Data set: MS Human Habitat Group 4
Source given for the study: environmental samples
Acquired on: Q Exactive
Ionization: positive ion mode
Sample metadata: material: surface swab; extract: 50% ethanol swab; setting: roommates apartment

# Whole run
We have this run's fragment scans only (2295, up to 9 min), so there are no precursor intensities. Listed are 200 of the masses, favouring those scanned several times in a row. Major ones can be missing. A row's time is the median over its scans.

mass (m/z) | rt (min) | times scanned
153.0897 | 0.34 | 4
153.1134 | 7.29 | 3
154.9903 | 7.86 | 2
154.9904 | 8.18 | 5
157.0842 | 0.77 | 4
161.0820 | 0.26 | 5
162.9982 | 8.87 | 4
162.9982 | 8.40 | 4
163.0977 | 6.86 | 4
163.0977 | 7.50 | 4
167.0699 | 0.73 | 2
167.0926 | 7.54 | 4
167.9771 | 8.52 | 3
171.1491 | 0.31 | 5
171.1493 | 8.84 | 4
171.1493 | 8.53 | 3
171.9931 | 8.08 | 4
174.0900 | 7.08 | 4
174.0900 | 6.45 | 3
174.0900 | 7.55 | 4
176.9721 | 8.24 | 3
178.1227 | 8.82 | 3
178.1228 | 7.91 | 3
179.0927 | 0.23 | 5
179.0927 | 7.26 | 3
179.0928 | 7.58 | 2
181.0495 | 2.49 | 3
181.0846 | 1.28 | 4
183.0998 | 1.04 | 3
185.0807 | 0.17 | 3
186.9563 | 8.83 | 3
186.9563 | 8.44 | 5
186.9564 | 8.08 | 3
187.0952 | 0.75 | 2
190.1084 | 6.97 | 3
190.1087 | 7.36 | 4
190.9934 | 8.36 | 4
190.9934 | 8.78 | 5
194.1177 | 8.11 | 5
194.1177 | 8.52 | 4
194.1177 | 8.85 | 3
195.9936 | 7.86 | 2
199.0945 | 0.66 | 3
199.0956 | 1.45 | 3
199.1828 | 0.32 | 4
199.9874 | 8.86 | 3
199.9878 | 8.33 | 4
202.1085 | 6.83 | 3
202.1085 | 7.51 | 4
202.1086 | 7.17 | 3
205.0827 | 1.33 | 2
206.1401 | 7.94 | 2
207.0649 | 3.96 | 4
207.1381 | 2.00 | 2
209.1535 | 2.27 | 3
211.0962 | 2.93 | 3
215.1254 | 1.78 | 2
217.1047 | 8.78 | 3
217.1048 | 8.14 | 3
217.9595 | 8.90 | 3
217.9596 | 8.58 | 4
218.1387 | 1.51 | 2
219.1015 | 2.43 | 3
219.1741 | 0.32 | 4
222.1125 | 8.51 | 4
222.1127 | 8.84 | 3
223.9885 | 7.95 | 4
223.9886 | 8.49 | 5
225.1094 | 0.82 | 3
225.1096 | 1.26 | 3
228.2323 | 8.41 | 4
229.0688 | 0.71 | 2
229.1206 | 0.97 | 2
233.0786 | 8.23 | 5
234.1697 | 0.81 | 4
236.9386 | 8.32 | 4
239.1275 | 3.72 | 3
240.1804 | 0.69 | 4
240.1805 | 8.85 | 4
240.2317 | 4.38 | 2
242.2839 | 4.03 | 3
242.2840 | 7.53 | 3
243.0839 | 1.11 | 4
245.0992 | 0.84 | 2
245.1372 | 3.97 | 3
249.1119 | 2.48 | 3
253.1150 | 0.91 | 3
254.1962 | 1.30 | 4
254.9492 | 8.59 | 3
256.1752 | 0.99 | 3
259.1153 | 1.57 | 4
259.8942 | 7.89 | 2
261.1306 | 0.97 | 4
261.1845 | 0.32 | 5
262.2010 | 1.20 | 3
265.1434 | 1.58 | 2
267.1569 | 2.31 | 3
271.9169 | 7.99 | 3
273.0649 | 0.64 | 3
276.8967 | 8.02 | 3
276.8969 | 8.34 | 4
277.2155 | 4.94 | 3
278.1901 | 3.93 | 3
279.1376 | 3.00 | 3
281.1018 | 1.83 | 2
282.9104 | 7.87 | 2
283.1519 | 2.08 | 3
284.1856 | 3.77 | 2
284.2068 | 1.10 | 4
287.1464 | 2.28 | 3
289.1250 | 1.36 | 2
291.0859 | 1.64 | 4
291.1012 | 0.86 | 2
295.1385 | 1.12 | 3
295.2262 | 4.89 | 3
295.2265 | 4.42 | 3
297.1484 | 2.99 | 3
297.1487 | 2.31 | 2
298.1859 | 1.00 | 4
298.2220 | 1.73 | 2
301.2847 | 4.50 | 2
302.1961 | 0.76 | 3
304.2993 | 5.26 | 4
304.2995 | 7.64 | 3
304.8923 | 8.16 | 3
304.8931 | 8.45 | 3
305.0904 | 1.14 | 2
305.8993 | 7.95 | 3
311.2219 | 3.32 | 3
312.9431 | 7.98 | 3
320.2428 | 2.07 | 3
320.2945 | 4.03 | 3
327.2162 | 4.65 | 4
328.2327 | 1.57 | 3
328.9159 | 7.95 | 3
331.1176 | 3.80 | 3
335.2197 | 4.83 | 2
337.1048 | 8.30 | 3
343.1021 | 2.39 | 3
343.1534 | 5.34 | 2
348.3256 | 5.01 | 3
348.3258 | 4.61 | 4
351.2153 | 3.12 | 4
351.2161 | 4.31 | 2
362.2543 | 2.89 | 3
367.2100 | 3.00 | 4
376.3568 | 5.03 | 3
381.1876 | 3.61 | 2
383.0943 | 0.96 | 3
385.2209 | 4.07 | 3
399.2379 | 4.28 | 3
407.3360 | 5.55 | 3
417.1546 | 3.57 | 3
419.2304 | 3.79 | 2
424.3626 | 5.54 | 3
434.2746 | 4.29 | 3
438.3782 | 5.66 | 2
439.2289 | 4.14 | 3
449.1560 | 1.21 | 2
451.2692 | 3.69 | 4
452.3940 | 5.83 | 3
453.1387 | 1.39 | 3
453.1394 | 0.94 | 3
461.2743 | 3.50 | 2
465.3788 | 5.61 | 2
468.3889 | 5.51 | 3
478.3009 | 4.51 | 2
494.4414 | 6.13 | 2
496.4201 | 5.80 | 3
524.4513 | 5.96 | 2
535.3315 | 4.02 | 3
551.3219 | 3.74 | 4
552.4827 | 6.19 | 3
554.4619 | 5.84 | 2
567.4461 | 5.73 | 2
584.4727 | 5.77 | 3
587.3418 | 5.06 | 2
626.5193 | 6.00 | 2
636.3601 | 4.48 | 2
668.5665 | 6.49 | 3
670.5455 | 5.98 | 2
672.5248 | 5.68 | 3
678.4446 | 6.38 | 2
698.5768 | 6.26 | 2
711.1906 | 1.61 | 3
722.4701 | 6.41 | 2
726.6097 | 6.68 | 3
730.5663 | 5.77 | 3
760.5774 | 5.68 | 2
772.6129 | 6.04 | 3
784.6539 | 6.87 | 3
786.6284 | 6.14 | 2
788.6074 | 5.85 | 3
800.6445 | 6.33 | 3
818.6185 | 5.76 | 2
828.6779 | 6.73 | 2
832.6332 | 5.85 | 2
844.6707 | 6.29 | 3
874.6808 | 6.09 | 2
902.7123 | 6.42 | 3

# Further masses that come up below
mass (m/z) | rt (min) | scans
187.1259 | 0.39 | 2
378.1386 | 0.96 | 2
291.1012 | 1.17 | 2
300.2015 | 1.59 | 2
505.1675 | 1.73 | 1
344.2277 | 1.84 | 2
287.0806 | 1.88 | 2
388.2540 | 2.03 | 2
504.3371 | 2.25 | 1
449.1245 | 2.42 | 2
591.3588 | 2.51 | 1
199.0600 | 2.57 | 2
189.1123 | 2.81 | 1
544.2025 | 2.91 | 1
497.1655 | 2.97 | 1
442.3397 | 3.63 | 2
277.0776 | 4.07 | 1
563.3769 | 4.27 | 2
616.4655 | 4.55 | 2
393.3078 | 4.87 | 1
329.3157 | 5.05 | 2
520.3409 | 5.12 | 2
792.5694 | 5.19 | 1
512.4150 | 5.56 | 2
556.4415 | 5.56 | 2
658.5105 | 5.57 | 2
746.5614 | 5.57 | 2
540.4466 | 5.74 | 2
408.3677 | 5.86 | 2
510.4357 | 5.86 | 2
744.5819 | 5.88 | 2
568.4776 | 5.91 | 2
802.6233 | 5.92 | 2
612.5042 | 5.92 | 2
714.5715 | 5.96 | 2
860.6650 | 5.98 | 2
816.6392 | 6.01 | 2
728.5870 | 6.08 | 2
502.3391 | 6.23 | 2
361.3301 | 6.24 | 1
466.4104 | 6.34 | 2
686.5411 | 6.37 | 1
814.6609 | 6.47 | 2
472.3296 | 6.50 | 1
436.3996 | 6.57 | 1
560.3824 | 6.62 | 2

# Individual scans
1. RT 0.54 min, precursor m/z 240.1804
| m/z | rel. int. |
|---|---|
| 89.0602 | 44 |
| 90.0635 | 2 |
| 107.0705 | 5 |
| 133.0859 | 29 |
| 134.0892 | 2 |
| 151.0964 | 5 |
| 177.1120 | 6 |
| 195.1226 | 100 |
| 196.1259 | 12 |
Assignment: [M+NH4]+ of C10H22O5, probably 3,6,9,12-Tetraoxatetradecan-1-ol, CCOCCOCCOCCOCCO. Estimated probability 0.73. Likely class: Organooxygen compounds.
Candidates for C10H22O5 [M+NH4]+, with the chance of each:
- 3,6,9,12-Tetraoxatetradecan-1-ol, CCOCCOCCOCCOCCO (0.73)
- other (0.27)
Annotated peaks:
- 195.1226 C8H19O5+ (loss of C2H7N)
- 177.1120 C8H17O4+
- 151.0964 C6H15O4+ from *OCCOCCOCCO
- 107.0705 C4H11O3+ from *OCCOCCO
- 89.0602 C4H9O2+

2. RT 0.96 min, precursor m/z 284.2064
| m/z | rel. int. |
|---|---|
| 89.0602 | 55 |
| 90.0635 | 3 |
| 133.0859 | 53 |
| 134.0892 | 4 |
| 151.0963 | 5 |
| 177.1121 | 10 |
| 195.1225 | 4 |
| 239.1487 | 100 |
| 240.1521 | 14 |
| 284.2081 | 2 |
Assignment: [M+NH4]+ of C12H26O6; best candidate, uncertain: 3,6,9,12,15-Pentaoxaheptadecan-1-ol, CCOCCOCCOCCOCCOCCO. Estimated probability 0.55. Likely class: Organooxygen compounds.
Candidates for C12H26O6 [M+NH4]+, with the chance of each:
- 3,6,9,12,15-Pentaoxaheptadecan-1-ol, CCOCCOCCOCCOCCOCCO (0.55)
- other (0.45)
Annotated peaks:
- 284.2081 C12H30NO6+ precursor
- 239.1487 C10H23O6+ (loss of C2H7N)
- 151.0963 C6H15O4+
- 89.0602 C4H9O2+

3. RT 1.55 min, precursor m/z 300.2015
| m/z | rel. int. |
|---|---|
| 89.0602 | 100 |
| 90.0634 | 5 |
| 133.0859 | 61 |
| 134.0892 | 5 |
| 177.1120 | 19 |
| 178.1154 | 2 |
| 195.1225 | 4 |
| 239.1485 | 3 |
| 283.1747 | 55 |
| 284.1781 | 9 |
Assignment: [M+NH4]+ of C12H26O7: Hexaethylene glycol, OCCOCCOCCOCCOCCOCCO. Estimated probability 0.94. Likely class: Organooxygen compounds.
Candidates for C12H26O7 [M+NH4]+, with the chance of each:
- Hexaethylene glycol, OCCOCCOCCOCCOCCOCCO (0.94)
- other (0.06)
Annotated peaks:
- 283.1747 C12H27O7+ (loss of NH3)
- 89.0602 C4H9O2+ from *CCOCCO

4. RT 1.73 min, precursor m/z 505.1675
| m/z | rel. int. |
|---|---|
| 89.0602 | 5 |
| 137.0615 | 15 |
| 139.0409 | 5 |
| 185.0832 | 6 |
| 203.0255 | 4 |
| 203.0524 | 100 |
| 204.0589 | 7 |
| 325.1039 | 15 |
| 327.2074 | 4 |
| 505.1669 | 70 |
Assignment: [M+Na]+ of C23H30O11; a weak lead is Hovetrichoside A, COc1cc(C(CO)C(OC2OC(CO)C(O)C(O)C2O)c2ccc(O)c(OC)c2)ccc1O or something close to it. This scan alone may not settle the call. Estimated probability 0.52.
Annotated peaks:
- 505.1669 C23H30NaO11+ precursor
- 325.1039 C17H18NaO5+
- 203.0524 C6H12NaO6+
- 89.0602 C4H9O2+

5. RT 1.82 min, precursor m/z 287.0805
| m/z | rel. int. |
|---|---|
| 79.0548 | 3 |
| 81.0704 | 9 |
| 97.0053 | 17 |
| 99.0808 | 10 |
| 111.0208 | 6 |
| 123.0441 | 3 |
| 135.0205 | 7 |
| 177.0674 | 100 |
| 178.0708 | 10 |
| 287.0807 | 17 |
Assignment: [M+H]+ of C9H20O6P2, probably CCC1(COP(C)(=O)OC)COP(C)(=O)OC1. Estimated probability 0.78. Likely class: Organooxygen compounds.
Candidates for C9H20O6P2 [M+H]+, with the chance of each:
- CCC1(COP(C)(=O)OC)COP(C)(=O)OC1 (0.78)
- other (0.22)
Annotated peaks:
- 287.0807 C9H21O6P2+ precursor
- 177.0674 C7H14O3P+ from *CC1(CC)COP(C)(=O)OC1
- 135.0205 C4H8O3P+
- 111.0208 C2H8O3P+
- 99.0808 C6H11O+
- 97.0053 CH6O3P+
- 81.0704 C6H9+

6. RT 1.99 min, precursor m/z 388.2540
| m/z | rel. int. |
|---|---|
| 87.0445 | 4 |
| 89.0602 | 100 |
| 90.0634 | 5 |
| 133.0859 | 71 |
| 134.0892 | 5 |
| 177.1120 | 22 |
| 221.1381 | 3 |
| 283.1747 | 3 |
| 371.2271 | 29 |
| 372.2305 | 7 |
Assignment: [M+NH4]+ of C16H34O9: Octaethylene glycol, OCCOCCOCCOCCOCCOCCOCCOCCO. Estimated probability 0.90. Likely class: Organooxygen compounds.
Candidates for C16H34O9 [M+NH4]+, with the chance of each:
- Octaethylene glycol, OCCOCCOCCOCCOCCOCCOCCOCCO (0.90)
- other (0.10)
Annotated peaks:
- 371.2271 C16H35O9+ (loss of NH3)
- 177.1120 C8H17O4+ from *CCOCCOCCOCCO
- 89.0602 C4H9O2+ from *CCOCCO

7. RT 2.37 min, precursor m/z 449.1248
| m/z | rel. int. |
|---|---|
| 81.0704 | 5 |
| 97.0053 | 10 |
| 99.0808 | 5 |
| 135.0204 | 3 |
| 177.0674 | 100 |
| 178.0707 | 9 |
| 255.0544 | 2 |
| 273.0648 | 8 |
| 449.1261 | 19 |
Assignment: [M+H]+ of C15H31O9P3; best candidate, uncertain: CCC1(COP(C)(=O)OCC2(CC)COP(C)(=O)OC2)COP(C)(=O)OC1. Estimated probability 0.68. Likely class: Organic phosphonic acids and derivatives.
Candidates for C15H31O9P3 [M+H]+, with the chance of each:
- CCC1(COP(C)(=O)OCC2(CC)COP(C)(=O)OC2)COP(C)(=O)OC1 (0.68)
- other (0.32)
Annotated peaks:
- 449.1261 C15H32O9P3+ precursor
- 273.0648 C8H19O6P2+
- 177.0674 C7H14O3P+
- 99.0808 C6H11O+
- 97.0053 CH6O3P+
- 81.0704 C6H9+

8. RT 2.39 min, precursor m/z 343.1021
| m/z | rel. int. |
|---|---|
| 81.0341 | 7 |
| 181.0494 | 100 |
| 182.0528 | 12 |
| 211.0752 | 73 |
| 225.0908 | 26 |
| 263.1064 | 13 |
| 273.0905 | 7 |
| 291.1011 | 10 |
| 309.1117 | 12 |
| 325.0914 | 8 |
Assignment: [M+H-H2O]+ of C15H20O10; a weak lead is COc1cc(C(=O)OCC2OC(O)C(O)C(O)C2O)cc(OC)c1O or something close to it. Estimated probability 0.52.
Candidates for C15H20O10 [M+H-H2O]+, with the chance of each:
- COc1cc(C(=O)OCC2OC(O)C(O)C(O)C2O)cc(OC)c1O (0.38)
- Benzoic acid + 1O, 2MeO, O-Hex, COc1cc(C(=O)OC2OC(CO)C(O)C(O)C2O)cc(OC)c1O (0.06)
- other (0.56)
Annotated peaks:
- 325.0914 C15H17O8+ (loss of H2O)
- 211.0752 C14H11O2+
- 181.0494 C9H9O4+
- 81.0341 C5H5O+

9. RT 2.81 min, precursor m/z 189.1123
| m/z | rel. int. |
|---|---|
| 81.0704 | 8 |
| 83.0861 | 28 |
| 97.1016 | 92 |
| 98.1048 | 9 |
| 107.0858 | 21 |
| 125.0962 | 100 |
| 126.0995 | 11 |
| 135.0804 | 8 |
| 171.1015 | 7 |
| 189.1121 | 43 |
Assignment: Neutral formula C9H16O4 ([M+H]+); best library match Azelaic acid, SMILES C(=O)(O)CCCCCCCC(=O)O. Shorthand FA 9:1;O2. Regioisomers cannot be ruled out by MS2. Class: Fatty Acyls.
Annotated peaks:
- 189.1121 C9H17O4+ precursor
- 171.1015 C9H15O3+ (loss of H2O)
- 135.0804 C9H11O+ (loss of 3 H2O)
- 125.0962 C8H13O+ (loss of CH2O2 + H2O)
- 107.0858 C8H11+
- 97.1016 C7H13+ (loss of C2H4O4)
- 83.0861 C6H11+
- 81.0704 C6H9+

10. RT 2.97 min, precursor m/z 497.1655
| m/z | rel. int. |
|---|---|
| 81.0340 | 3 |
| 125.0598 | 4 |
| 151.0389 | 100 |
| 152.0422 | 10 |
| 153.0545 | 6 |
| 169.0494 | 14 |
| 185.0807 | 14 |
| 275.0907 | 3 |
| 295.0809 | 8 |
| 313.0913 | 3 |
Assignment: [M+H]+ of C23H28O12; a weak lead is COc1cc(C(=O)OCC2OC(Oc3cc(OC)c(OC)c(OC)c3)C(O)C(O)C2O)ccc1O or something close to it. Estimated probability 0.53. Likely class: Tannins.
Annotated peaks:
- 295.0809 C14H15O7+
- 185.0807 C9H13O4+
- 169.0494 C8H9O4+
- 153.0545 C8H9O3+
- 151.0389 C8H7O3+
- 125.0598 C7H9O2+

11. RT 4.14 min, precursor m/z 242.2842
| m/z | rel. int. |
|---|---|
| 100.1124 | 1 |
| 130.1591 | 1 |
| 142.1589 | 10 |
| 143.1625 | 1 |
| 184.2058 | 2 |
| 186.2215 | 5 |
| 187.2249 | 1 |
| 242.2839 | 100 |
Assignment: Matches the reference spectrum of Tetrabutylammonium. Formula C16H36N, ion [M]+, structure CCCC[N+](CCCC)(CCCC)CCCC. (Organic nitrogen compounds > Organonitrogen compounds).
Annotated peaks:
- 242.2839 C16H36N+ precursor
- 186.2215 C12H28N+ (loss of C4H8)
- 184.2058 C12H26N+ (loss of C4H10)
- 142.1589 C9H20N+
- 130.1591 C8H20N+
- 100.1124 C6H14N+

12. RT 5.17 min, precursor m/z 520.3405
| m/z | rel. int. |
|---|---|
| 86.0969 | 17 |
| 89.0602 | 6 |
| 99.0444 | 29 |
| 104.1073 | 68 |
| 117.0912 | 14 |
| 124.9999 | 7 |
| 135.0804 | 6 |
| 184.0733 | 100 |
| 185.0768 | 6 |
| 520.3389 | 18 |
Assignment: Fragments are those of a lysophosphatidylcholine. Mass fits LPC 18:2, C26H50NO7P, as [M+H]+. The chain is known only by its carbons and double bonds.
Annotated peaks:
- 520.3389 C26H51NO7P+ precursor
- 184.0733 C5H15NO4P+
- 135.0804 C9H11O+
- 124.9999 C2H6O4P+
- 117.0912 C6H13O2+
- 104.1073 C5H14NO+
- 99.0444 C5H7O2+
- 86.0969 C5H12N+

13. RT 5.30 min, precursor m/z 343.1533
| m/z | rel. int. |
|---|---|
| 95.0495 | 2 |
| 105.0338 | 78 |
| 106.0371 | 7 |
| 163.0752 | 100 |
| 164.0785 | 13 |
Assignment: [M+H]+ of C20H22O5; best candidate, uncertain: Di(propylene glycol) dibenzoate, CC(COCC(C)OC(=O)c1ccccc1)OC(=O)c1ccccc1. Estimated probability 0.61. Likely class: Benzene and substituted derivatives.
Candidates for C20H22O5 [M+H]+, with the chance of each:
- Di(propylene glycol) dibenzoate, CC(COCC(C)OC(=O)c1ccccc1)OC(=O)c1ccccc1 (0.61)
- 2-(2-benzoyloxypropoxy)propyl benzoate, CC(COC(=O)c1ccccc1)OCC(C)OC(=O)c1ccccc1 (0.11)
- 3-(3-benzoyloxypropoxy)propyl benzoate, O=C(OCCCOCCCOC(=O)c1ccccc1)c1ccccc1 (0.10)
- 2-(1-benzoyloxypropan-2-yloxy)propyl benzoate, CC(COC(=O)c1ccccc1)OC(C)COC(=O)c1ccccc1 (0.09)
- other (0.09)
Annotated peaks:
- 163.0752 C10H11O2+
- 105.0338 C7H5O+

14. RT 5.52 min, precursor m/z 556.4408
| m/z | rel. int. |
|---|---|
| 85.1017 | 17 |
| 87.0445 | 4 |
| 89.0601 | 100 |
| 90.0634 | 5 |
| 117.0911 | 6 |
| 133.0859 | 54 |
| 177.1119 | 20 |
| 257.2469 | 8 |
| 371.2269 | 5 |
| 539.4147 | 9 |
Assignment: [M+NH4]+ of C28H58O9; a weak lead is Octaethylene glycol monododecyl ether, CCCCCCCCCCCCOCCOCCOCCOCCOCCOCCOCCOCCO or something close to it. Estimated probability 0.58. Likely class: Organooxygen compounds.
Annotated peaks:
- 539.4147 C28H59O9+ (loss of NH3)
- 371.2269 C16H35O9+
- 257.2469 C16H33O2+
- 177.1119 C8H17O4+
- 117.0911 C6H13O2+
- 89.0601 C4H9O2+
- 87.0445 C4H7O2+
- 85.1017 C6H13+

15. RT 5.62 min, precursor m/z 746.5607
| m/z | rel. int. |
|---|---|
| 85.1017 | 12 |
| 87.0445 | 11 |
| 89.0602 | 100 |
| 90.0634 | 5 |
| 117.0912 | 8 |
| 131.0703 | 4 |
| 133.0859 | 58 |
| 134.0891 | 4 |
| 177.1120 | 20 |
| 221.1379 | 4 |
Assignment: [M+NH4]+ of C37H76O13; a weak lead is CCCCCCCCCCCCCOCCOCCOCCOCCOCCOCCOCCOCCOCCOCCOCCOCCO or something close to it. Estimated probability 0.51.
Candidates for C37H76O13 [M+NH4]+, with the chance of each:
- CCCCCCCCCCCCCOCCOCCOCCOCCOCCOCCOCCOCCOCCOCCOCCOCCO (0.37)
- CC(C)CCCCCCCCCCOCCOCCOCCOCCOCCOCCOCCOCCOCCOCCOCCOCCO (0.04)
- other (0.59)
Annotated peaks:
- 221.1379 C10H21O5+
- 177.1120 C8H17O4+
- 117.0912 C6H13O2+
- 89.0602 C4H9O2+
- 87.0445 C4H7O2+
- 85.1017 C6H13+

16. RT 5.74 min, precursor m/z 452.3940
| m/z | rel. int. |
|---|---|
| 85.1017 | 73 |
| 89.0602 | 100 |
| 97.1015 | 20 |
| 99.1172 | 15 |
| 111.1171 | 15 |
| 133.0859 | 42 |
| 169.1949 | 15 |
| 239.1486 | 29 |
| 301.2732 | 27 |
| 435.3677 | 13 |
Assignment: [M+NH4]+ of C24H50O6; a weak lead is CCCCCCCCCCCCCCOCCOCCOCCOCCOCCO or something close to it. Estimated probability 0.65. Likely class: Organooxygen compounds.
Annotated peaks:
- 435.3677 C24H51O6+ (loss of NH3)
- 239.1486 C10H23O6+
- 169.1949 C12H25+
- 111.1171 C8H15+
- 99.1172 C7H15+
- 97.1015 C7H13+
- 85.1017 C6H13+

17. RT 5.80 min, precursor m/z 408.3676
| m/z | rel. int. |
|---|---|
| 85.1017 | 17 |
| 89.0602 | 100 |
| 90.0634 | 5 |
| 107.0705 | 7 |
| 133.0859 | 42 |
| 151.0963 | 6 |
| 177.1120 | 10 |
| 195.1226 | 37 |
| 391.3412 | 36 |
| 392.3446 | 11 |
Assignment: [M+NH4]+ of C22H46O5; a weak lead is 2-[2-[2-(2-tetradecoxyethoxy)ethoxy]ethoxy]ethanol, CCCCCCCCCCCCCCOCCOCCOCCOCCO or something close to it. Estimated probability 0.69. Likely class: Organooxygen compounds.
Annotated peaks:
- 391.3412 C22H47O5+ (loss of NH3)
- 195.1226 C8H19O5+
- 151.0963 C6H15O4+
- 107.0705 C4H11O3+
- 85.1017 C6H13+

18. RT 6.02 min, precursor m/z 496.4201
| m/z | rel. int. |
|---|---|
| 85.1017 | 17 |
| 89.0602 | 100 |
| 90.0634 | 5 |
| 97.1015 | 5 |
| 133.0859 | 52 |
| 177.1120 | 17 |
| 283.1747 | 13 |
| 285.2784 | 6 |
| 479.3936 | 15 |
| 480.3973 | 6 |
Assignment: [M+NH4]+ of C26H54O7; a weak lead is 3,6,9,12,15,18-Hexaoxadotriacontan-1-ol, CCCCCCCCCCCCCCOCCOCCOCCOCCOCCOCCO or something close to it. Estimated probability 0.59. Likely class: Organooxygen compounds.
Annotated peaks:
- 479.3936 C26H55O7+ (loss of NH3)
- 283.1747 C12H27O7+
- 97.1015 C7H13+
- 85.1017 C6H13+

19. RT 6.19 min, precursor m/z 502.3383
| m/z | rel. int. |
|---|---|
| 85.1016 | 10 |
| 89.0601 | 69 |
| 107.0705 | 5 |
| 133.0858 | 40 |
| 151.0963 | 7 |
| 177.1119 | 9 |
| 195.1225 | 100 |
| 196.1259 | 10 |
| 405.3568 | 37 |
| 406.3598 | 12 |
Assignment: [M+NH4]+ of C23H48O8S; a weak lead is CCCCCCCCCCCCCCCOCCOCCOCCOCCOS(=O)(=O)O or something close to it. Estimated probability 0.65. Likely class: Organic sulfuric acids and derivatives.
Annotated peaks:
- 405.3568 C23H49O5+ (loss of H3NO3S)
- 195.1225 C8H19O5+
- 177.1119 C8H17O4+
- 151.0963 C6H15O4+
- 107.0705 C4H11O3+
- 89.0601 C4H9O2+
- 85.1016 C6H13+

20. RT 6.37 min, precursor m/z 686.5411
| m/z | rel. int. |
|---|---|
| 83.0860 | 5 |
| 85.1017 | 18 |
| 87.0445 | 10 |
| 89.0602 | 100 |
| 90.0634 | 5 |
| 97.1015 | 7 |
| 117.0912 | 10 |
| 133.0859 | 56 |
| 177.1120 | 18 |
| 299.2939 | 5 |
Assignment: [M+NH4]+ of C35H72O11; a weak lead is CCCCCCCCCCCCCCCOCCOCCOCCOCCOCCOCCOCCOCCOCCOCCO or something close to it. Estimated probability 0.62. Likely class: Organooxygen compounds.
Annotated peaks:
- 299.2939 C19H39O2+
- 177.1120 C8H17O4+
- 117.0912 C6H13O2+
- 97.1015 C7H13+
- 89.0602 C4H9O2+
- 87.0445 C4H7O2+
- 85.1017 C6H13+
- 83.0860 C6H11+

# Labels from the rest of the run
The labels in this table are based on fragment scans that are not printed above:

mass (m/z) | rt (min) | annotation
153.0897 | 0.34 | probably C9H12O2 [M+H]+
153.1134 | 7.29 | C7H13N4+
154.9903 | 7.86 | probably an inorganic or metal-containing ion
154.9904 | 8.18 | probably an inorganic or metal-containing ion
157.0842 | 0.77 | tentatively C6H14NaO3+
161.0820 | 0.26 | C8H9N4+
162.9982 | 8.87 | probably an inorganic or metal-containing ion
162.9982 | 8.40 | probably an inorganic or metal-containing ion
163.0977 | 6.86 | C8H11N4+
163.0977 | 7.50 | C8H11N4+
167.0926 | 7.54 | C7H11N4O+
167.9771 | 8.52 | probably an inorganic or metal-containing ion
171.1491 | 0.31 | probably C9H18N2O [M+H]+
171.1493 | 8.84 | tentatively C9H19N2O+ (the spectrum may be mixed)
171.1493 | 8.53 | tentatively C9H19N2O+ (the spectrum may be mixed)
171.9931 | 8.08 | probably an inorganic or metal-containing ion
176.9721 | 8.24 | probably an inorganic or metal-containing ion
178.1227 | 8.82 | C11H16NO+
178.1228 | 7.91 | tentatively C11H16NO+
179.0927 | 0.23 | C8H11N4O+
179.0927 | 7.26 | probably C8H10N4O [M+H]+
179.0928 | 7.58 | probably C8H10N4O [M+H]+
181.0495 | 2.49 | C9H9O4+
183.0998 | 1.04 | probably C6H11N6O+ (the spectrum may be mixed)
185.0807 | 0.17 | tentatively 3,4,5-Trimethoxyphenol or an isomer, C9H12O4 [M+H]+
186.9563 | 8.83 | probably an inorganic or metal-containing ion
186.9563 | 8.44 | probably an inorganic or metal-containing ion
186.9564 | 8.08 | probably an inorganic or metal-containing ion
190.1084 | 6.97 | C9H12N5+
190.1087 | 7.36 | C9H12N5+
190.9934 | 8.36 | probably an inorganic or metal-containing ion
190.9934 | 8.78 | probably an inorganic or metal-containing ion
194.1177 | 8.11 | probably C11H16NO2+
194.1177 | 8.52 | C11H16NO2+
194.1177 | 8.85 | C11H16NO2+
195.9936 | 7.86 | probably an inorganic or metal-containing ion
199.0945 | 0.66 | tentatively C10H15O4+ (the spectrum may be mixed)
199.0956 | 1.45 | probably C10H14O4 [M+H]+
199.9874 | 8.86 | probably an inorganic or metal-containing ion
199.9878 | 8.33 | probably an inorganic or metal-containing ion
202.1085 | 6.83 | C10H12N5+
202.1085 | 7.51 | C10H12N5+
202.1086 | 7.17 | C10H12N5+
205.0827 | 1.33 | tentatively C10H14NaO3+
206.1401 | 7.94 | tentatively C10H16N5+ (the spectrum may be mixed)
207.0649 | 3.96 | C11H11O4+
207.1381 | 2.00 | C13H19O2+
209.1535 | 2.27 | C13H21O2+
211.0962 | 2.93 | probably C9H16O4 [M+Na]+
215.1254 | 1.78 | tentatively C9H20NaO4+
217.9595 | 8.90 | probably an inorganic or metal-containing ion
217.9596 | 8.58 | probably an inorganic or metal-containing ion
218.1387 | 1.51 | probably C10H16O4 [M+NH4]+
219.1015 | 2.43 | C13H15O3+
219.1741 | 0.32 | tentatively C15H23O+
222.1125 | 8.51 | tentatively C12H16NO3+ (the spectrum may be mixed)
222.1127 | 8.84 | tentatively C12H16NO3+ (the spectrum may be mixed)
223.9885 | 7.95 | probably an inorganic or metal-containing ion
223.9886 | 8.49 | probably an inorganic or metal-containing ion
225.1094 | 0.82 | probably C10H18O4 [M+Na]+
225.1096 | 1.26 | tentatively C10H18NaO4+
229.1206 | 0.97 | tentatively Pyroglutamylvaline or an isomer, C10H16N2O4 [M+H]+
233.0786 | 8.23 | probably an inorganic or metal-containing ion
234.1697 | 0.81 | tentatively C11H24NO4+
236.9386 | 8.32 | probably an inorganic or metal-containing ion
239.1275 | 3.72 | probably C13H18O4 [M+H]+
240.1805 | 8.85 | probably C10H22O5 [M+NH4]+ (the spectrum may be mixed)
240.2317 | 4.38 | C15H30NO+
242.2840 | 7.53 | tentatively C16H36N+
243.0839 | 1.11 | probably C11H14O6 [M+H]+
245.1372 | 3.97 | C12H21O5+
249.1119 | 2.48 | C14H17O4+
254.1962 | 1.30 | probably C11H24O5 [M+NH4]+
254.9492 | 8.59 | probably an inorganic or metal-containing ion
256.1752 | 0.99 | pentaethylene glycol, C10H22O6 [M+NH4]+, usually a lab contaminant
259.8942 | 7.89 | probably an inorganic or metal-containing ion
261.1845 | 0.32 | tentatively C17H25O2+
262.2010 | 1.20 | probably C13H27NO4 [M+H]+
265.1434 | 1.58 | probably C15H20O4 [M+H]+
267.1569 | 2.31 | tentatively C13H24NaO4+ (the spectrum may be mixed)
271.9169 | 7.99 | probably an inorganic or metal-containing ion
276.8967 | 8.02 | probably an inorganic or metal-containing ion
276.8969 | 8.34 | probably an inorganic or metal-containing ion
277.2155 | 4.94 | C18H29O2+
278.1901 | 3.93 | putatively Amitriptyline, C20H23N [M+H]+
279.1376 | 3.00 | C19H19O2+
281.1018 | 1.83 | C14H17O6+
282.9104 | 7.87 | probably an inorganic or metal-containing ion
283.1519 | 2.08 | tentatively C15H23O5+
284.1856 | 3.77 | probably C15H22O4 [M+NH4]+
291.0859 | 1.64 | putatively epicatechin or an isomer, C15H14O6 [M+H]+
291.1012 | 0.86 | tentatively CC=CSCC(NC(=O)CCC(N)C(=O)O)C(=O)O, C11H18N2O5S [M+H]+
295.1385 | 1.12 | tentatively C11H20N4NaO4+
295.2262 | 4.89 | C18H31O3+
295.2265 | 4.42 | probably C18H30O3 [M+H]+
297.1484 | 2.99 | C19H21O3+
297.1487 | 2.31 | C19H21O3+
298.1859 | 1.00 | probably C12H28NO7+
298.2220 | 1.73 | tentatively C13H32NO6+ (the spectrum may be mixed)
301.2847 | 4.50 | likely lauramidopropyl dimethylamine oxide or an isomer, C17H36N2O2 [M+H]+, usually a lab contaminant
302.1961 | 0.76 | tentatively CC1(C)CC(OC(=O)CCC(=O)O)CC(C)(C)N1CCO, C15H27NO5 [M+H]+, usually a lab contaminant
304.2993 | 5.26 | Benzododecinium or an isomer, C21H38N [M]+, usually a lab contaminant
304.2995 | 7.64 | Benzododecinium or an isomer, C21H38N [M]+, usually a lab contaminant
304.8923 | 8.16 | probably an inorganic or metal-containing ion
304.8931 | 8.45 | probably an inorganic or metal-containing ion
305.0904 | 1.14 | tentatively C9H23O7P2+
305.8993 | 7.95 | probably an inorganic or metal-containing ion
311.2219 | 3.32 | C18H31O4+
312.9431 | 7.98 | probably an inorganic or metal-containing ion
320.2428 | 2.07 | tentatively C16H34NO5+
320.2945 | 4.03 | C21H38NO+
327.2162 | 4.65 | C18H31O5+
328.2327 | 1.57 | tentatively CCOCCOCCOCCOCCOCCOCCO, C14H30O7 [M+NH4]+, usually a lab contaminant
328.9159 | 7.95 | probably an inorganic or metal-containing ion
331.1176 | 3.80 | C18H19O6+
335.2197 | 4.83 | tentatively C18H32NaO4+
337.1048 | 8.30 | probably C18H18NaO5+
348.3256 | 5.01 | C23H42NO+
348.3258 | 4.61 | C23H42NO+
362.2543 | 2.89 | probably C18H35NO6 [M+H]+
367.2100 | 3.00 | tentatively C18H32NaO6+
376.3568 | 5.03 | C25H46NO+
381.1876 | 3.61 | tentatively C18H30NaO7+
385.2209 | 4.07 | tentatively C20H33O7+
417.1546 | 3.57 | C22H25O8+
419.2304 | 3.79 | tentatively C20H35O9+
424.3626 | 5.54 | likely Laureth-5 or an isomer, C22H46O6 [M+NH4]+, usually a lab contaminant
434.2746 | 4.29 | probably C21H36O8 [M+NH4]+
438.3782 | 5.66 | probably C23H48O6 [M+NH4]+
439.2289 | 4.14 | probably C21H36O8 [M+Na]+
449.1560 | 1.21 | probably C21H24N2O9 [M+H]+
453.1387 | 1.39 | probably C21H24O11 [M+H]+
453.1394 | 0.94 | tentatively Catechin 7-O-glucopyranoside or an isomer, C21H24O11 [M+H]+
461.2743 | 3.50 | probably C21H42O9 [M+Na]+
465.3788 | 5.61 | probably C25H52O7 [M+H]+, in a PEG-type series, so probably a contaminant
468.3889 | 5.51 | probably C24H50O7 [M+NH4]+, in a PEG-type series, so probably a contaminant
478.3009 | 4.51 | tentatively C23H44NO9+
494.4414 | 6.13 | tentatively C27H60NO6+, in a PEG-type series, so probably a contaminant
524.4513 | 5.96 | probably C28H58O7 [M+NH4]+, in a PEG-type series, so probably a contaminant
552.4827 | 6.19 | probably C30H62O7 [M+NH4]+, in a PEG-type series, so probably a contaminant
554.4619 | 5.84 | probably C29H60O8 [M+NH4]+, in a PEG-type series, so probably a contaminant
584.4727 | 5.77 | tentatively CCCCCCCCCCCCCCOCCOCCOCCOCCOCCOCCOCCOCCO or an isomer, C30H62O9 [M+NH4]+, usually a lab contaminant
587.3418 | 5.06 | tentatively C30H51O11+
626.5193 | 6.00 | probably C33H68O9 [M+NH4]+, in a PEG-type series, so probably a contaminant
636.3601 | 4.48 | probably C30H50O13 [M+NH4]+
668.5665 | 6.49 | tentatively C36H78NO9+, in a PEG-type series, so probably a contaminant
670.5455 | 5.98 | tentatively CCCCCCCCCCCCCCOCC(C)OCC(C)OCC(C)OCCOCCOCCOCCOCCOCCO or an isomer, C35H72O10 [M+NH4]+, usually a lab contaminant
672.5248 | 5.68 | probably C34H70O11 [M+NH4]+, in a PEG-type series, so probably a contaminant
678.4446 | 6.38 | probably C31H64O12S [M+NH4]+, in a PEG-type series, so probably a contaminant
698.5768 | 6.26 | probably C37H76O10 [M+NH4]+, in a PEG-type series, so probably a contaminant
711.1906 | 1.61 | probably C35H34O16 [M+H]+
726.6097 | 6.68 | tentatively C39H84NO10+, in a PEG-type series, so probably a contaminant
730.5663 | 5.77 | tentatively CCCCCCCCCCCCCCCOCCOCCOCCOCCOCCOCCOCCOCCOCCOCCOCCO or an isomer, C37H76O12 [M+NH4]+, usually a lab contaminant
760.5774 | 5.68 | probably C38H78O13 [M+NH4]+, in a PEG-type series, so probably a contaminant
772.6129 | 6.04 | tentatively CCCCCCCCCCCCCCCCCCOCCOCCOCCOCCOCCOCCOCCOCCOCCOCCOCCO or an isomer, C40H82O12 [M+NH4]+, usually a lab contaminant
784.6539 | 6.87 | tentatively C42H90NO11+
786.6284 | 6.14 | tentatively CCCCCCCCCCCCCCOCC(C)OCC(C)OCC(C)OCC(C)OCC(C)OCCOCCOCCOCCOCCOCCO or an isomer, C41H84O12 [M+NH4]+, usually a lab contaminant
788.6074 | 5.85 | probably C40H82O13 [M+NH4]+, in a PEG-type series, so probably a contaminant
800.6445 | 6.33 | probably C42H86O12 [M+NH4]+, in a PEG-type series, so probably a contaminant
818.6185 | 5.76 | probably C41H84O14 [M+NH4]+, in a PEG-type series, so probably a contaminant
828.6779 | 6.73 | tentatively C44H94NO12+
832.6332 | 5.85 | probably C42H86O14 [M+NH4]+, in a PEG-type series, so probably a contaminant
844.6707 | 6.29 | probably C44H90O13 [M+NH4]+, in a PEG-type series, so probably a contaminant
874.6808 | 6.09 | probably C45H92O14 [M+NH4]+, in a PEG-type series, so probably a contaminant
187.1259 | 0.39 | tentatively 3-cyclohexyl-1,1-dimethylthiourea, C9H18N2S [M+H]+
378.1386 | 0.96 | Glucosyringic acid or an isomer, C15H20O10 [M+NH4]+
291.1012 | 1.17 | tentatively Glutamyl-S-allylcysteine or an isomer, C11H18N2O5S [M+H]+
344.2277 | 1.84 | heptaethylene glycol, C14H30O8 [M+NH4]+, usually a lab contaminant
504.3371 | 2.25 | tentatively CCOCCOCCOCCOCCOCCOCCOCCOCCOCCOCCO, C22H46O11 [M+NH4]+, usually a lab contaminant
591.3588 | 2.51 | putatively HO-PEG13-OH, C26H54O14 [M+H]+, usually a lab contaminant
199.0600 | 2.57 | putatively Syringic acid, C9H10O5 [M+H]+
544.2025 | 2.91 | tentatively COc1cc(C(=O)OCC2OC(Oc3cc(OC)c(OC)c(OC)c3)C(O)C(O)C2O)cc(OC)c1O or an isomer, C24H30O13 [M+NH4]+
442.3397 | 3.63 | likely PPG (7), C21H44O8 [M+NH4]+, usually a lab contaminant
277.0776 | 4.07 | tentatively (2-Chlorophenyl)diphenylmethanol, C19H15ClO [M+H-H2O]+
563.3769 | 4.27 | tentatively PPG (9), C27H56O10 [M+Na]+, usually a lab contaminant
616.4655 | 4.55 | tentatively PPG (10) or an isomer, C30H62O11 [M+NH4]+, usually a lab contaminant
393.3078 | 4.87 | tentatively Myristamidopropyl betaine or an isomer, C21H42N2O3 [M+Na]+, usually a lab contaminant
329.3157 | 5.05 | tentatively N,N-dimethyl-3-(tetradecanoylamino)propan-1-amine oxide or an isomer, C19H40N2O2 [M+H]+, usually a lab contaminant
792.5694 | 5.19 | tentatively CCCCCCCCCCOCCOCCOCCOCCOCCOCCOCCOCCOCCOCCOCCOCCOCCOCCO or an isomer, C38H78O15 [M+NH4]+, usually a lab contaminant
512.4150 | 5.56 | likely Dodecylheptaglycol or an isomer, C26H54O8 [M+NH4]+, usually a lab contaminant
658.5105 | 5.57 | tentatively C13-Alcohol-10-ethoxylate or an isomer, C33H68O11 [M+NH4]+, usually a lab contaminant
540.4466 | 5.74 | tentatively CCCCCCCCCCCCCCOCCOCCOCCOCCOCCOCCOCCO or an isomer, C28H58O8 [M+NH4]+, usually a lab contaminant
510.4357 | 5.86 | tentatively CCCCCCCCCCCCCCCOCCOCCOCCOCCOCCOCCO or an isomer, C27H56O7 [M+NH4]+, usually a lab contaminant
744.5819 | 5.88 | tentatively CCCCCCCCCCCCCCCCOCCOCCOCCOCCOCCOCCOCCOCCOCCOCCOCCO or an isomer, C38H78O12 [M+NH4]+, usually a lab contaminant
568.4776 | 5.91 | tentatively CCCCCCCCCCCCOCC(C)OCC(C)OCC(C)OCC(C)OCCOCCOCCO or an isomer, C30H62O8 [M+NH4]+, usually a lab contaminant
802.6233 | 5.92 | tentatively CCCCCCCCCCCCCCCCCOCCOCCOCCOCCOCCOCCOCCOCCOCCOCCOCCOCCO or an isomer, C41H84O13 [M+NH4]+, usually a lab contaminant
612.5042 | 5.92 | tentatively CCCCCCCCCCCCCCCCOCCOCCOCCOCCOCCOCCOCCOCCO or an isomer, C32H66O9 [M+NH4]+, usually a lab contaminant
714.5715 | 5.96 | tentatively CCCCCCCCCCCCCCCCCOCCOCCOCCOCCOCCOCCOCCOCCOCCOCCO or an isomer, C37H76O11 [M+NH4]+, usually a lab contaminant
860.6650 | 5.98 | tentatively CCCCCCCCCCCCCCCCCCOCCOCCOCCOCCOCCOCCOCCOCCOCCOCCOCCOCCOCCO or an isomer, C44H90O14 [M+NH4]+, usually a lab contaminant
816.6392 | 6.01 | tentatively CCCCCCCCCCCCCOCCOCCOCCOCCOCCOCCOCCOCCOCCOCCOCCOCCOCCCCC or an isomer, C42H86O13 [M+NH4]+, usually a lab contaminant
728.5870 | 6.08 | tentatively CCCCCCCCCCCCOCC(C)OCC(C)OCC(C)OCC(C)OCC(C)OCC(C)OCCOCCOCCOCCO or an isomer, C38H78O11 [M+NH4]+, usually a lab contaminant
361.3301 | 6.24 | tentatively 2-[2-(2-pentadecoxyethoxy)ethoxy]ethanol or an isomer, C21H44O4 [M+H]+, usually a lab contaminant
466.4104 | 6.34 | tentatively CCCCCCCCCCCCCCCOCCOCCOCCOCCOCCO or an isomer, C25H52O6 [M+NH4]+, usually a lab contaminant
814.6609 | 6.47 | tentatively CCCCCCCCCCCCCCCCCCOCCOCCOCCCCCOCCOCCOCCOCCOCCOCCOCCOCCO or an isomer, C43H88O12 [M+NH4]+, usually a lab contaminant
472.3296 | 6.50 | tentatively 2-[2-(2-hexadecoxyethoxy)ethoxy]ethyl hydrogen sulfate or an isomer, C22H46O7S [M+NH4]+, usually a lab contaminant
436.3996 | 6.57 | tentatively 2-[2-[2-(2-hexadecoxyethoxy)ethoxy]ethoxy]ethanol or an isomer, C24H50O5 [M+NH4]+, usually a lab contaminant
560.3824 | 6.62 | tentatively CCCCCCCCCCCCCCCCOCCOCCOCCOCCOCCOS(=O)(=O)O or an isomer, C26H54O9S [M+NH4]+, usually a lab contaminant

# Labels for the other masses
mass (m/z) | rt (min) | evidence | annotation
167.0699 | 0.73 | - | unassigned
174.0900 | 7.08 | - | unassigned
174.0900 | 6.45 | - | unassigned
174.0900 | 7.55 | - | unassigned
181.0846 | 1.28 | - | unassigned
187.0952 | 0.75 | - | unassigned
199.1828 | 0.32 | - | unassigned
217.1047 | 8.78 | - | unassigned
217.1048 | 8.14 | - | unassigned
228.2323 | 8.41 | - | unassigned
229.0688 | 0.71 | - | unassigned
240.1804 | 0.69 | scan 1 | likely 3,6,9,12-Tetraoxatetradecan-1-ol, C10H22O5 [M+NH4]+, usually a lab contaminant
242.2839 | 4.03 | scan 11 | putatively Tetrabutylammonium, C16H36N [M]+, usually a lab contaminant
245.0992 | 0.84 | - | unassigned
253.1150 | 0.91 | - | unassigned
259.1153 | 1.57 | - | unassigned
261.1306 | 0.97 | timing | probably [M+Na]+ of the molecule that gives 256.1752 (pentaethylene glycol), usually a lab contaminant
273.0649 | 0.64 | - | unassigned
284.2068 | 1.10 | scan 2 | tentatively 3,6,9,12,15-Pentaoxaheptadecan-1-ol, C12H26O6 [M+NH4]+, usually a lab contaminant
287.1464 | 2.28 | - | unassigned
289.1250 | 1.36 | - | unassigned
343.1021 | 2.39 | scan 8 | tentatively COc1cc(C(=O)OCC2OC(O)C(O)C(O)C2O)cc(OC)c1O or an isomer, C15H20O10 [M+H-H2O]+
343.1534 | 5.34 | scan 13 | tentatively Di(propylene glycol) dibenzoate, C20H22O5 [M+H]+, usually a lab contaminant
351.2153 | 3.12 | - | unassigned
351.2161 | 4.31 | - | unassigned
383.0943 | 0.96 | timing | probably [M+Na]+ of the molecule that gives 378.1386 (Glucosyringic acid or an isomer)
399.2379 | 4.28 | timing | probably [M+H-H2O]+ of the molecule that gives 434.2746 (C21H36O8)
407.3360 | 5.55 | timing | probably [M+H]+ of the molecule that gives 424.3626 (likely Laureth-5 or an isomer), usually a lab contaminant
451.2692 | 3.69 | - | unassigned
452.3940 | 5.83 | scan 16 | tentatively CCCCCCCCCCCCCCOCCOCCOCCOCCOCCO or an isomer, C24H50O6 [M+NH4]+, usually a lab contaminant
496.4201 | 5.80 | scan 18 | tentatively 3,6,9,12,15,18-Hexaoxadotriacontan-1-ol or an isomer, C26H54O7 [M+NH4]+, usually a lab contaminant
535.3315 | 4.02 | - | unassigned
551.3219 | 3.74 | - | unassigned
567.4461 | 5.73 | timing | probably [M+H]+ of the molecule that gives 584.4727 (tentatively CCCCCCCCCCCCCCOCCOCCOCCOCCOCCOCCOCCOCCO or an isomer), usually a lab contaminant
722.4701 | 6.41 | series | probably a PEG-type polymer or detergent, one of a series 44.026 Da apart in neutral mass
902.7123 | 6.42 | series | probably a PEG-type polymer or detergent, one of a series 44.026 Da apart in neutral mass
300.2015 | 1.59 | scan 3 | Hexaethylene glycol, C12H26O7 [M+NH4]+, usually a lab contaminant
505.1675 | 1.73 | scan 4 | tentatively Hovetrichoside A or an isomer, C23H30O11 [M+Na]+
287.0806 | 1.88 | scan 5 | likely CCC1(COP(C)(=O)OC)COP(C)(=O)OC1, C9H20O6P2 [M+H]+, usually a lab contaminant
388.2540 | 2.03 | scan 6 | Octaethylene glycol, C16H34O9 [M+NH4]+, usually a lab contaminant
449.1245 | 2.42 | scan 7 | tentatively CCC1(COP(C)(=O)OCC2(CC)COP(C)(=O)OC2)COP(C)(=O)OC1, C15H31O9P3 [M+H]+, usually a lab contaminant
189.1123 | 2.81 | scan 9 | putatively Azelaic acid, C9H16O4 [M+H]+
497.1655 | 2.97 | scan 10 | tentatively COc1cc(C(=O)OCC2OC(Oc3cc(OC)c(OC)c(OC)c3)C(O)C(O)C2O)ccc1O or an isomer, C23H28O12 [M+H]+
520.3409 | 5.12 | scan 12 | LPC 18:2, C26H50NO7P [M+H]+
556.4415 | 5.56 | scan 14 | tentatively Octaethylene glycol monododecyl ether or an isomer, C28H58O9 [M+NH4]+, usually a lab contaminant
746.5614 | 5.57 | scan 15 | tentatively CCCCCCCCCCCCCOCCOCCOCCOCCOCCOCCOCCOCCOCCOCCOCCOCCO or an isomer, C37H76O13 [M+NH4]+, usually a lab contaminant
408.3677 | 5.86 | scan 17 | tentatively 2-[2-[2-(2-tetradecoxyethoxy)ethoxy]ethoxy]ethanol or an isomer, C22H46O5 [M+NH4]+, usually a lab contaminant
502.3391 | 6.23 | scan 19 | tentatively CCCCCCCCCCCCCCCOCCOCCOCCOCCOS(=O)(=O)O or an isomer, C23H48O8S [M+NH4]+, usually a lab contaminant
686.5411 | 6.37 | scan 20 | tentatively CCCCCCCCCCCCCCCOCCOCCOCCOCCOCCOCCOCCOCCOCCOCCO or an isomer, C35H72O11 [M+NH4]+, usually a lab contaminant

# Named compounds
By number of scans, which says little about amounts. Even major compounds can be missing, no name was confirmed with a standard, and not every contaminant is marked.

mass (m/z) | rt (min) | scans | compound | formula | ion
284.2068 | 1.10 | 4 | tentatively 3,6,9,12,15-Pentaoxaheptadecan-1-ol, usually a lab contaminant | C12H26O6 | [M+NH4]+
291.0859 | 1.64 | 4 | putatively epicatechin or an isomer | C15H14O6 | [M+H]+
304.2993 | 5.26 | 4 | Benzododecinium or an isomer, usually a lab contaminant | C21H38N | [M]+
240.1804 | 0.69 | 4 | likely 3,6,9,12-Tetraoxatetradecan-1-ol, usually a lab contaminant | C10H22O5 | [M+NH4]+
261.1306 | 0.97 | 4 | pentaethylene glycol, usually a lab contaminant | C10H22O6 | probably [M+Na]+
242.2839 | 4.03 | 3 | putatively Tetrabutylammonium, usually a lab contaminant | C16H36N | [M]+
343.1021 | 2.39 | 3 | tentatively COc1cc(C(=O)OCC2OC(O)C(O)C(O)C2O)cc(OC)c1O or an isomer | C15H20O10 | [M+H-H2O]+
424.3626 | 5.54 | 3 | likely Laureth-5 or an isomer, usually a lab contaminant | C22H46O6 | [M+NH4]+
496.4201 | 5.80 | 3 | tentatively 3,6,9,12,15,18-Hexaoxadotriacontan-1-ol or an isomer, usually a lab contaminant | C26H54O7 | [M+NH4]+
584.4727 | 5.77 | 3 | tentatively CCCCCCCCCCCCCCOCCOCCOCCOCCOCCOCCOCCOCCO or an isomer, usually a lab contaminant | C30H62O9 | [M+NH4]+
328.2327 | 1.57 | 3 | tentatively CCOCCOCCOCCOCCOCCOCCO, usually a lab contaminant | C14H30O7 | [M+NH4]+
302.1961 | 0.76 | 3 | tentatively CC1(C)CC(OC(=O)CCC(=O)O)CC(C)(C)N1CCO, usually a lab contaminant | C15H27NO5 | [M+H]+
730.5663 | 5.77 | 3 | tentatively CCCCCCCCCCCCCCCOCCOCCOCCOCCOCCOCCOCCOCCOCCOCCOCCO or an isomer, usually a lab contaminant | C37H76O12 | [M+NH4]+
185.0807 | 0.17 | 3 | tentatively 3,4,5-Trimethoxyphenol or an isomer | C9H12O4 | [M+H]+
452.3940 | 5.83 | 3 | tentatively CCCCCCCCCCCCCCOCCOCCOCCOCCOCCO or an isomer, usually a lab contaminant | C24H50O6 | [M+NH4]+
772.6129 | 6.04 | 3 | tentatively CCCCCCCCCCCCCCCCCCOCCOCCOCCOCCOCCOCCOCCOCCOCCOCCOCCO or an isomer, usually a lab contaminant | C40H82O12 | [M+NH4]+
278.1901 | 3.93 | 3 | putatively Amitriptyline | C20H23N | [M+H]+
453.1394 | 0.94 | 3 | tentatively Catechin 7-O-glucopyranoside or an isomer | C21H24O11 | [M+H]+
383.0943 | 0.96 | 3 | Glucosyringic acid or an isomer | C15H20O10 | probably [M+Na]+
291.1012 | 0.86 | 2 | tentatively CC=CSCC(NC(=O)CCC(N)C(=O)O)C(=O)O | C11H18N2O5S | [M+H]+
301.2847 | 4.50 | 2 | likely lauramidopropyl dimethylamine oxide or an isomer, usually a lab contaminant | C17H36N2O2 | [M+H]+
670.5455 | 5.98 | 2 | tentatively CCCCCCCCCCCCCCOCC(C)OCC(C)OCC(C)OCCOCCOCCOCCOCCOCCO or an isomer, usually a lab contaminant | C35H72O10 | [M+NH4]+
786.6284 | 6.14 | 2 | tentatively CCCCCCCCCCCCCCOCC(C)OCC(C)OCC(C)OCC(C)OCC(C)OCCOCCOCCOCCOCCOCCO or an isomer, usually a lab contaminant | C41H84O12 | [M+NH4]+
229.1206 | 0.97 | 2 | tentatively Pyroglutamylvaline or an isomer | C10H16N2O4 | [M+H]+
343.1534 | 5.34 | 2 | tentatively Di(propylene glycol) dibenzoate, usually a lab contaminant | C20H22O5 | [M+H]+
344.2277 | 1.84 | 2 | heptaethylene glycol, usually a lab contaminant | C14H30O8 | [M+NH4]+
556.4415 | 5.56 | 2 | tentatively Octaethylene glycol monododecyl ether or an isomer, usually a lab contaminant | C28H58O9 | [M+NH4]+
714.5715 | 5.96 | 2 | tentatively CCCCCCCCCCCCCCCCCOCCOCCOCCOCCOCCOCCOCCOCCOCCOCCO or an isomer, usually a lab contaminant | C37H76O11 | [M+NH4]+
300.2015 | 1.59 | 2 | Hexaethylene glycol, usually a lab contaminant | C12H26O7 | [M+NH4]+
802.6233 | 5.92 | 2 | tentatively CCCCCCCCCCCCCCCCCOCCOCCOCCOCCOCCOCCOCCOCCOCCOCCOCCOCCO or an isomer, usually a lab contaminant | C41H84O13 | [M+NH4]+
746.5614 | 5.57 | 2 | tentatively CCCCCCCCCCCCCOCCOCCOCCOCCOCCOCCOCCOCCOCCOCCOCCOCCO or an isomer, usually a lab contaminant | C37H76O13 | [M+NH4]+
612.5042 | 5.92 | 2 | tentatively CCCCCCCCCCCCCCCCOCCOCCOCCOCCOCCOCCOCCOCCO or an isomer, usually a lab contaminant | C32H66O9 | [M+NH4]+
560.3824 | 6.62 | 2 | tentatively CCCCCCCCCCCCCCCCOCCOCCOCCOCCOCCOS(=O)(=O)O or an isomer, usually a lab contaminant | C26H54O9S | [M+NH4]+
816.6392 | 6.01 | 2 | tentatively CCCCCCCCCCCCCOCCOCCOCCOCCOCCOCCOCCOCCOCCOCCOCCOCCOCCCCC or an isomer, usually a lab contaminant | C42H86O13 | [M+NH4]+
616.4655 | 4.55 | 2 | tentatively PPG (10) or an isomer, usually a lab contaminant | C30H62O11 | [M+NH4]+
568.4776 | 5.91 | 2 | tentatively CCCCCCCCCCCCOCC(C)OCC(C)OCC(C)OCC(C)OCCOCCOCCO or an isomer, usually a lab contaminant | C30H62O8 | [M+NH4]+
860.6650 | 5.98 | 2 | tentatively CCCCCCCCCCCCCCCCCCOCCOCCOCCOCCOCCOCCOCCOCCOCCOCCOCCOCCOCCO or an isomer, usually a lab contaminant | C44H90O14 | [M+NH4]+
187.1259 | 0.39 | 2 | tentatively 3-cyclohexyl-1,1-dimethylthiourea | C9H18N2S | [M+H]+
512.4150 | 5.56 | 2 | likely Dodecylheptaglycol or an isomer, usually a lab contaminant | C26H54O8 | [M+NH4]+
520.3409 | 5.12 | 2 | LPC 18:2 | C26H50NO7P | [M+H]+
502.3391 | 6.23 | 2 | tentatively CCCCCCCCCCCCCCCOCCOCCOCCOCCOS(=O)(=O)O or an isomer, usually a lab contaminant | C23H48O8S | [M+NH4]+
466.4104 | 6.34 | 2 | tentatively CCCCCCCCCCCCCCCOCCOCCOCCOCCOCCO or an isomer, usually a lab contaminant | C25H52O6 | [M+NH4]+
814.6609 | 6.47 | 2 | tentatively CCCCCCCCCCCCCCCCCCOCCOCCOCCCCCOCCOCCOCCOCCOCCOCCOCCOCCO or an isomer, usually a lab contaminant | C43H88O12 | [M+NH4]+
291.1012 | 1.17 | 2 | tentatively Glutamyl-S-allylcysteine or an isomer | C11H18N2O5S | [M+H]+
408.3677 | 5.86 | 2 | tentatively 2-[2-[2-(2-tetradecoxyethoxy)ethoxy]ethoxy]ethanol or an isomer, usually a lab contaminant | C22H46O5 | [M+NH4]+
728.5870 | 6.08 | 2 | tentatively CCCCCCCCCCCCOCC(C)OCC(C)OCC(C)OCC(C)OCC(C)OCC(C)OCCOCCOCCOCCO or an isomer, usually a lab contaminant | C38H78O11 | [M+NH4]+
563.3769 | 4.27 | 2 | tentatively PPG (9), usually a lab contaminant | C27H56O10 | [M+Na]+
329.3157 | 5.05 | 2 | tentatively N,N-dimethyl-3-(tetradecanoylamino)propan-1-amine oxide or an isomer, usually a lab contaminant | C19H40N2O2 | [M+H]+
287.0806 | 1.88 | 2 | likely CCC1(COP(C)(=O)OC)COP(C)(=O)OC1, usually a lab contaminant | C9H20O6P2 | [M+H]+
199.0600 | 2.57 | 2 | putatively Syringic acid | C9H10O5 | [M+H]+
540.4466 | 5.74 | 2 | tentatively CCCCCCCCCCCCCCOCCOCCOCCOCCOCCOCCOCCO or an isomer, usually a lab contaminant | C28H58O8 | [M+NH4]+
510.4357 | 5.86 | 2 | tentatively CCCCCCCCCCCCCCCOCCOCCOCCOCCOCCOCCO or an isomer, usually a lab contaminant | C27H56O7 | [M+NH4]+
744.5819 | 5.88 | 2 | tentatively CCCCCCCCCCCCCCCCOCCOCCOCCOCCOCCOCCOCCOCCOCCOCCOCCO or an isomer, usually a lab contaminant | C38H78O12 | [M+NH4]+
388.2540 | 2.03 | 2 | Octaethylene glycol, usually a lab contaminant | C16H34O9 | [M+NH4]+
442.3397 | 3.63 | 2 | likely PPG (7), usually a lab contaminant | C21H44O8 | [M+NH4]+
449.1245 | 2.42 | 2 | tentatively CCC1(COP(C)(=O)OCC2(CC)COP(C)(=O)OC2)COP(C)(=O)OC1, usually a lab contaminant | C15H31O9P3 | [M+H]+
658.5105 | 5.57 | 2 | tentatively C13-Alcohol-10-ethoxylate or an isomer, usually a lab contaminant | C33H68O11 | [M+NH4]+
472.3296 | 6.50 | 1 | tentatively 2-[2-(2-hexadecoxyethoxy)ethoxy]ethyl hydrogen sulfate or an isomer, usually a lab contaminant | C22H46O7S | [M+NH4]+
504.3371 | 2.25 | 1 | tentatively CCOCCOCCOCCOCCOCCOCCOCCOCCOCCOCCO, usually a lab contaminant | C22H46O11 | [M+NH4]+
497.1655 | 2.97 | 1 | tentatively COc1cc(C(=O)OCC2OC(Oc3cc(OC)c(OC)c(OC)c3)C(O)C(O)C2O)ccc1O or an isomer | C23H28O12 | [M+H]+
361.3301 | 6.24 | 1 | tentatively 2-[2-(2-pentadecoxyethoxy)ethoxy]ethanol or an isomer, usually a lab contaminant | C21H44O4 | [M+H]+
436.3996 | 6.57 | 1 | tentatively 2-[2-[2-(2-hexadecoxyethoxy)ethoxy]ethoxy]ethanol or an isomer, usually a lab contaminant | C24H50O5 | [M+NH4]+
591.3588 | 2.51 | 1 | putatively HO-PEG13-OH, usually a lab contaminant | C26H54O14 | [M+H]+
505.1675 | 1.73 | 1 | tentatively Hovetrichoside A or an isomer | C23H30O11 | [M+Na]+
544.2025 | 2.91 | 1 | tentatively COc1cc(C(=O)OCC2OC(Oc3cc(OC)c(OC)c(OC)c3)C(O)C(O)C2O)cc(OC)c1O or an isomer | C24H30O13 | [M+NH4]+
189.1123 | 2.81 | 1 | putatively Azelaic acid | C9H16O4 | [M+H]+
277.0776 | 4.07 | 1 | tentatively (2-Chlorophenyl)diphenylmethanol | C19H15ClO | [M+H-H2O]+
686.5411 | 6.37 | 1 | tentatively CCCCCCCCCCCCCCCOCCOCCOCCOCCOCCOCCOCCOCCOCCOCCO or an isomer, usually a lab contaminant | C35H72O11 | [M+NH4]+
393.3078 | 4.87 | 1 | tentatively Myristamidopropyl betaine or an isomer, usually a lab contaminant | C21H42N2O3 | [M+Na]+
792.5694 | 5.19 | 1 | tentatively CCCCCCCCCCOCCOCCOCCOCCOCCOCCOCCOCCOCCOCCOCCOCCOCCOCCO or an isomer, usually a lab contaminant | C38H78O15 | [M+NH4]+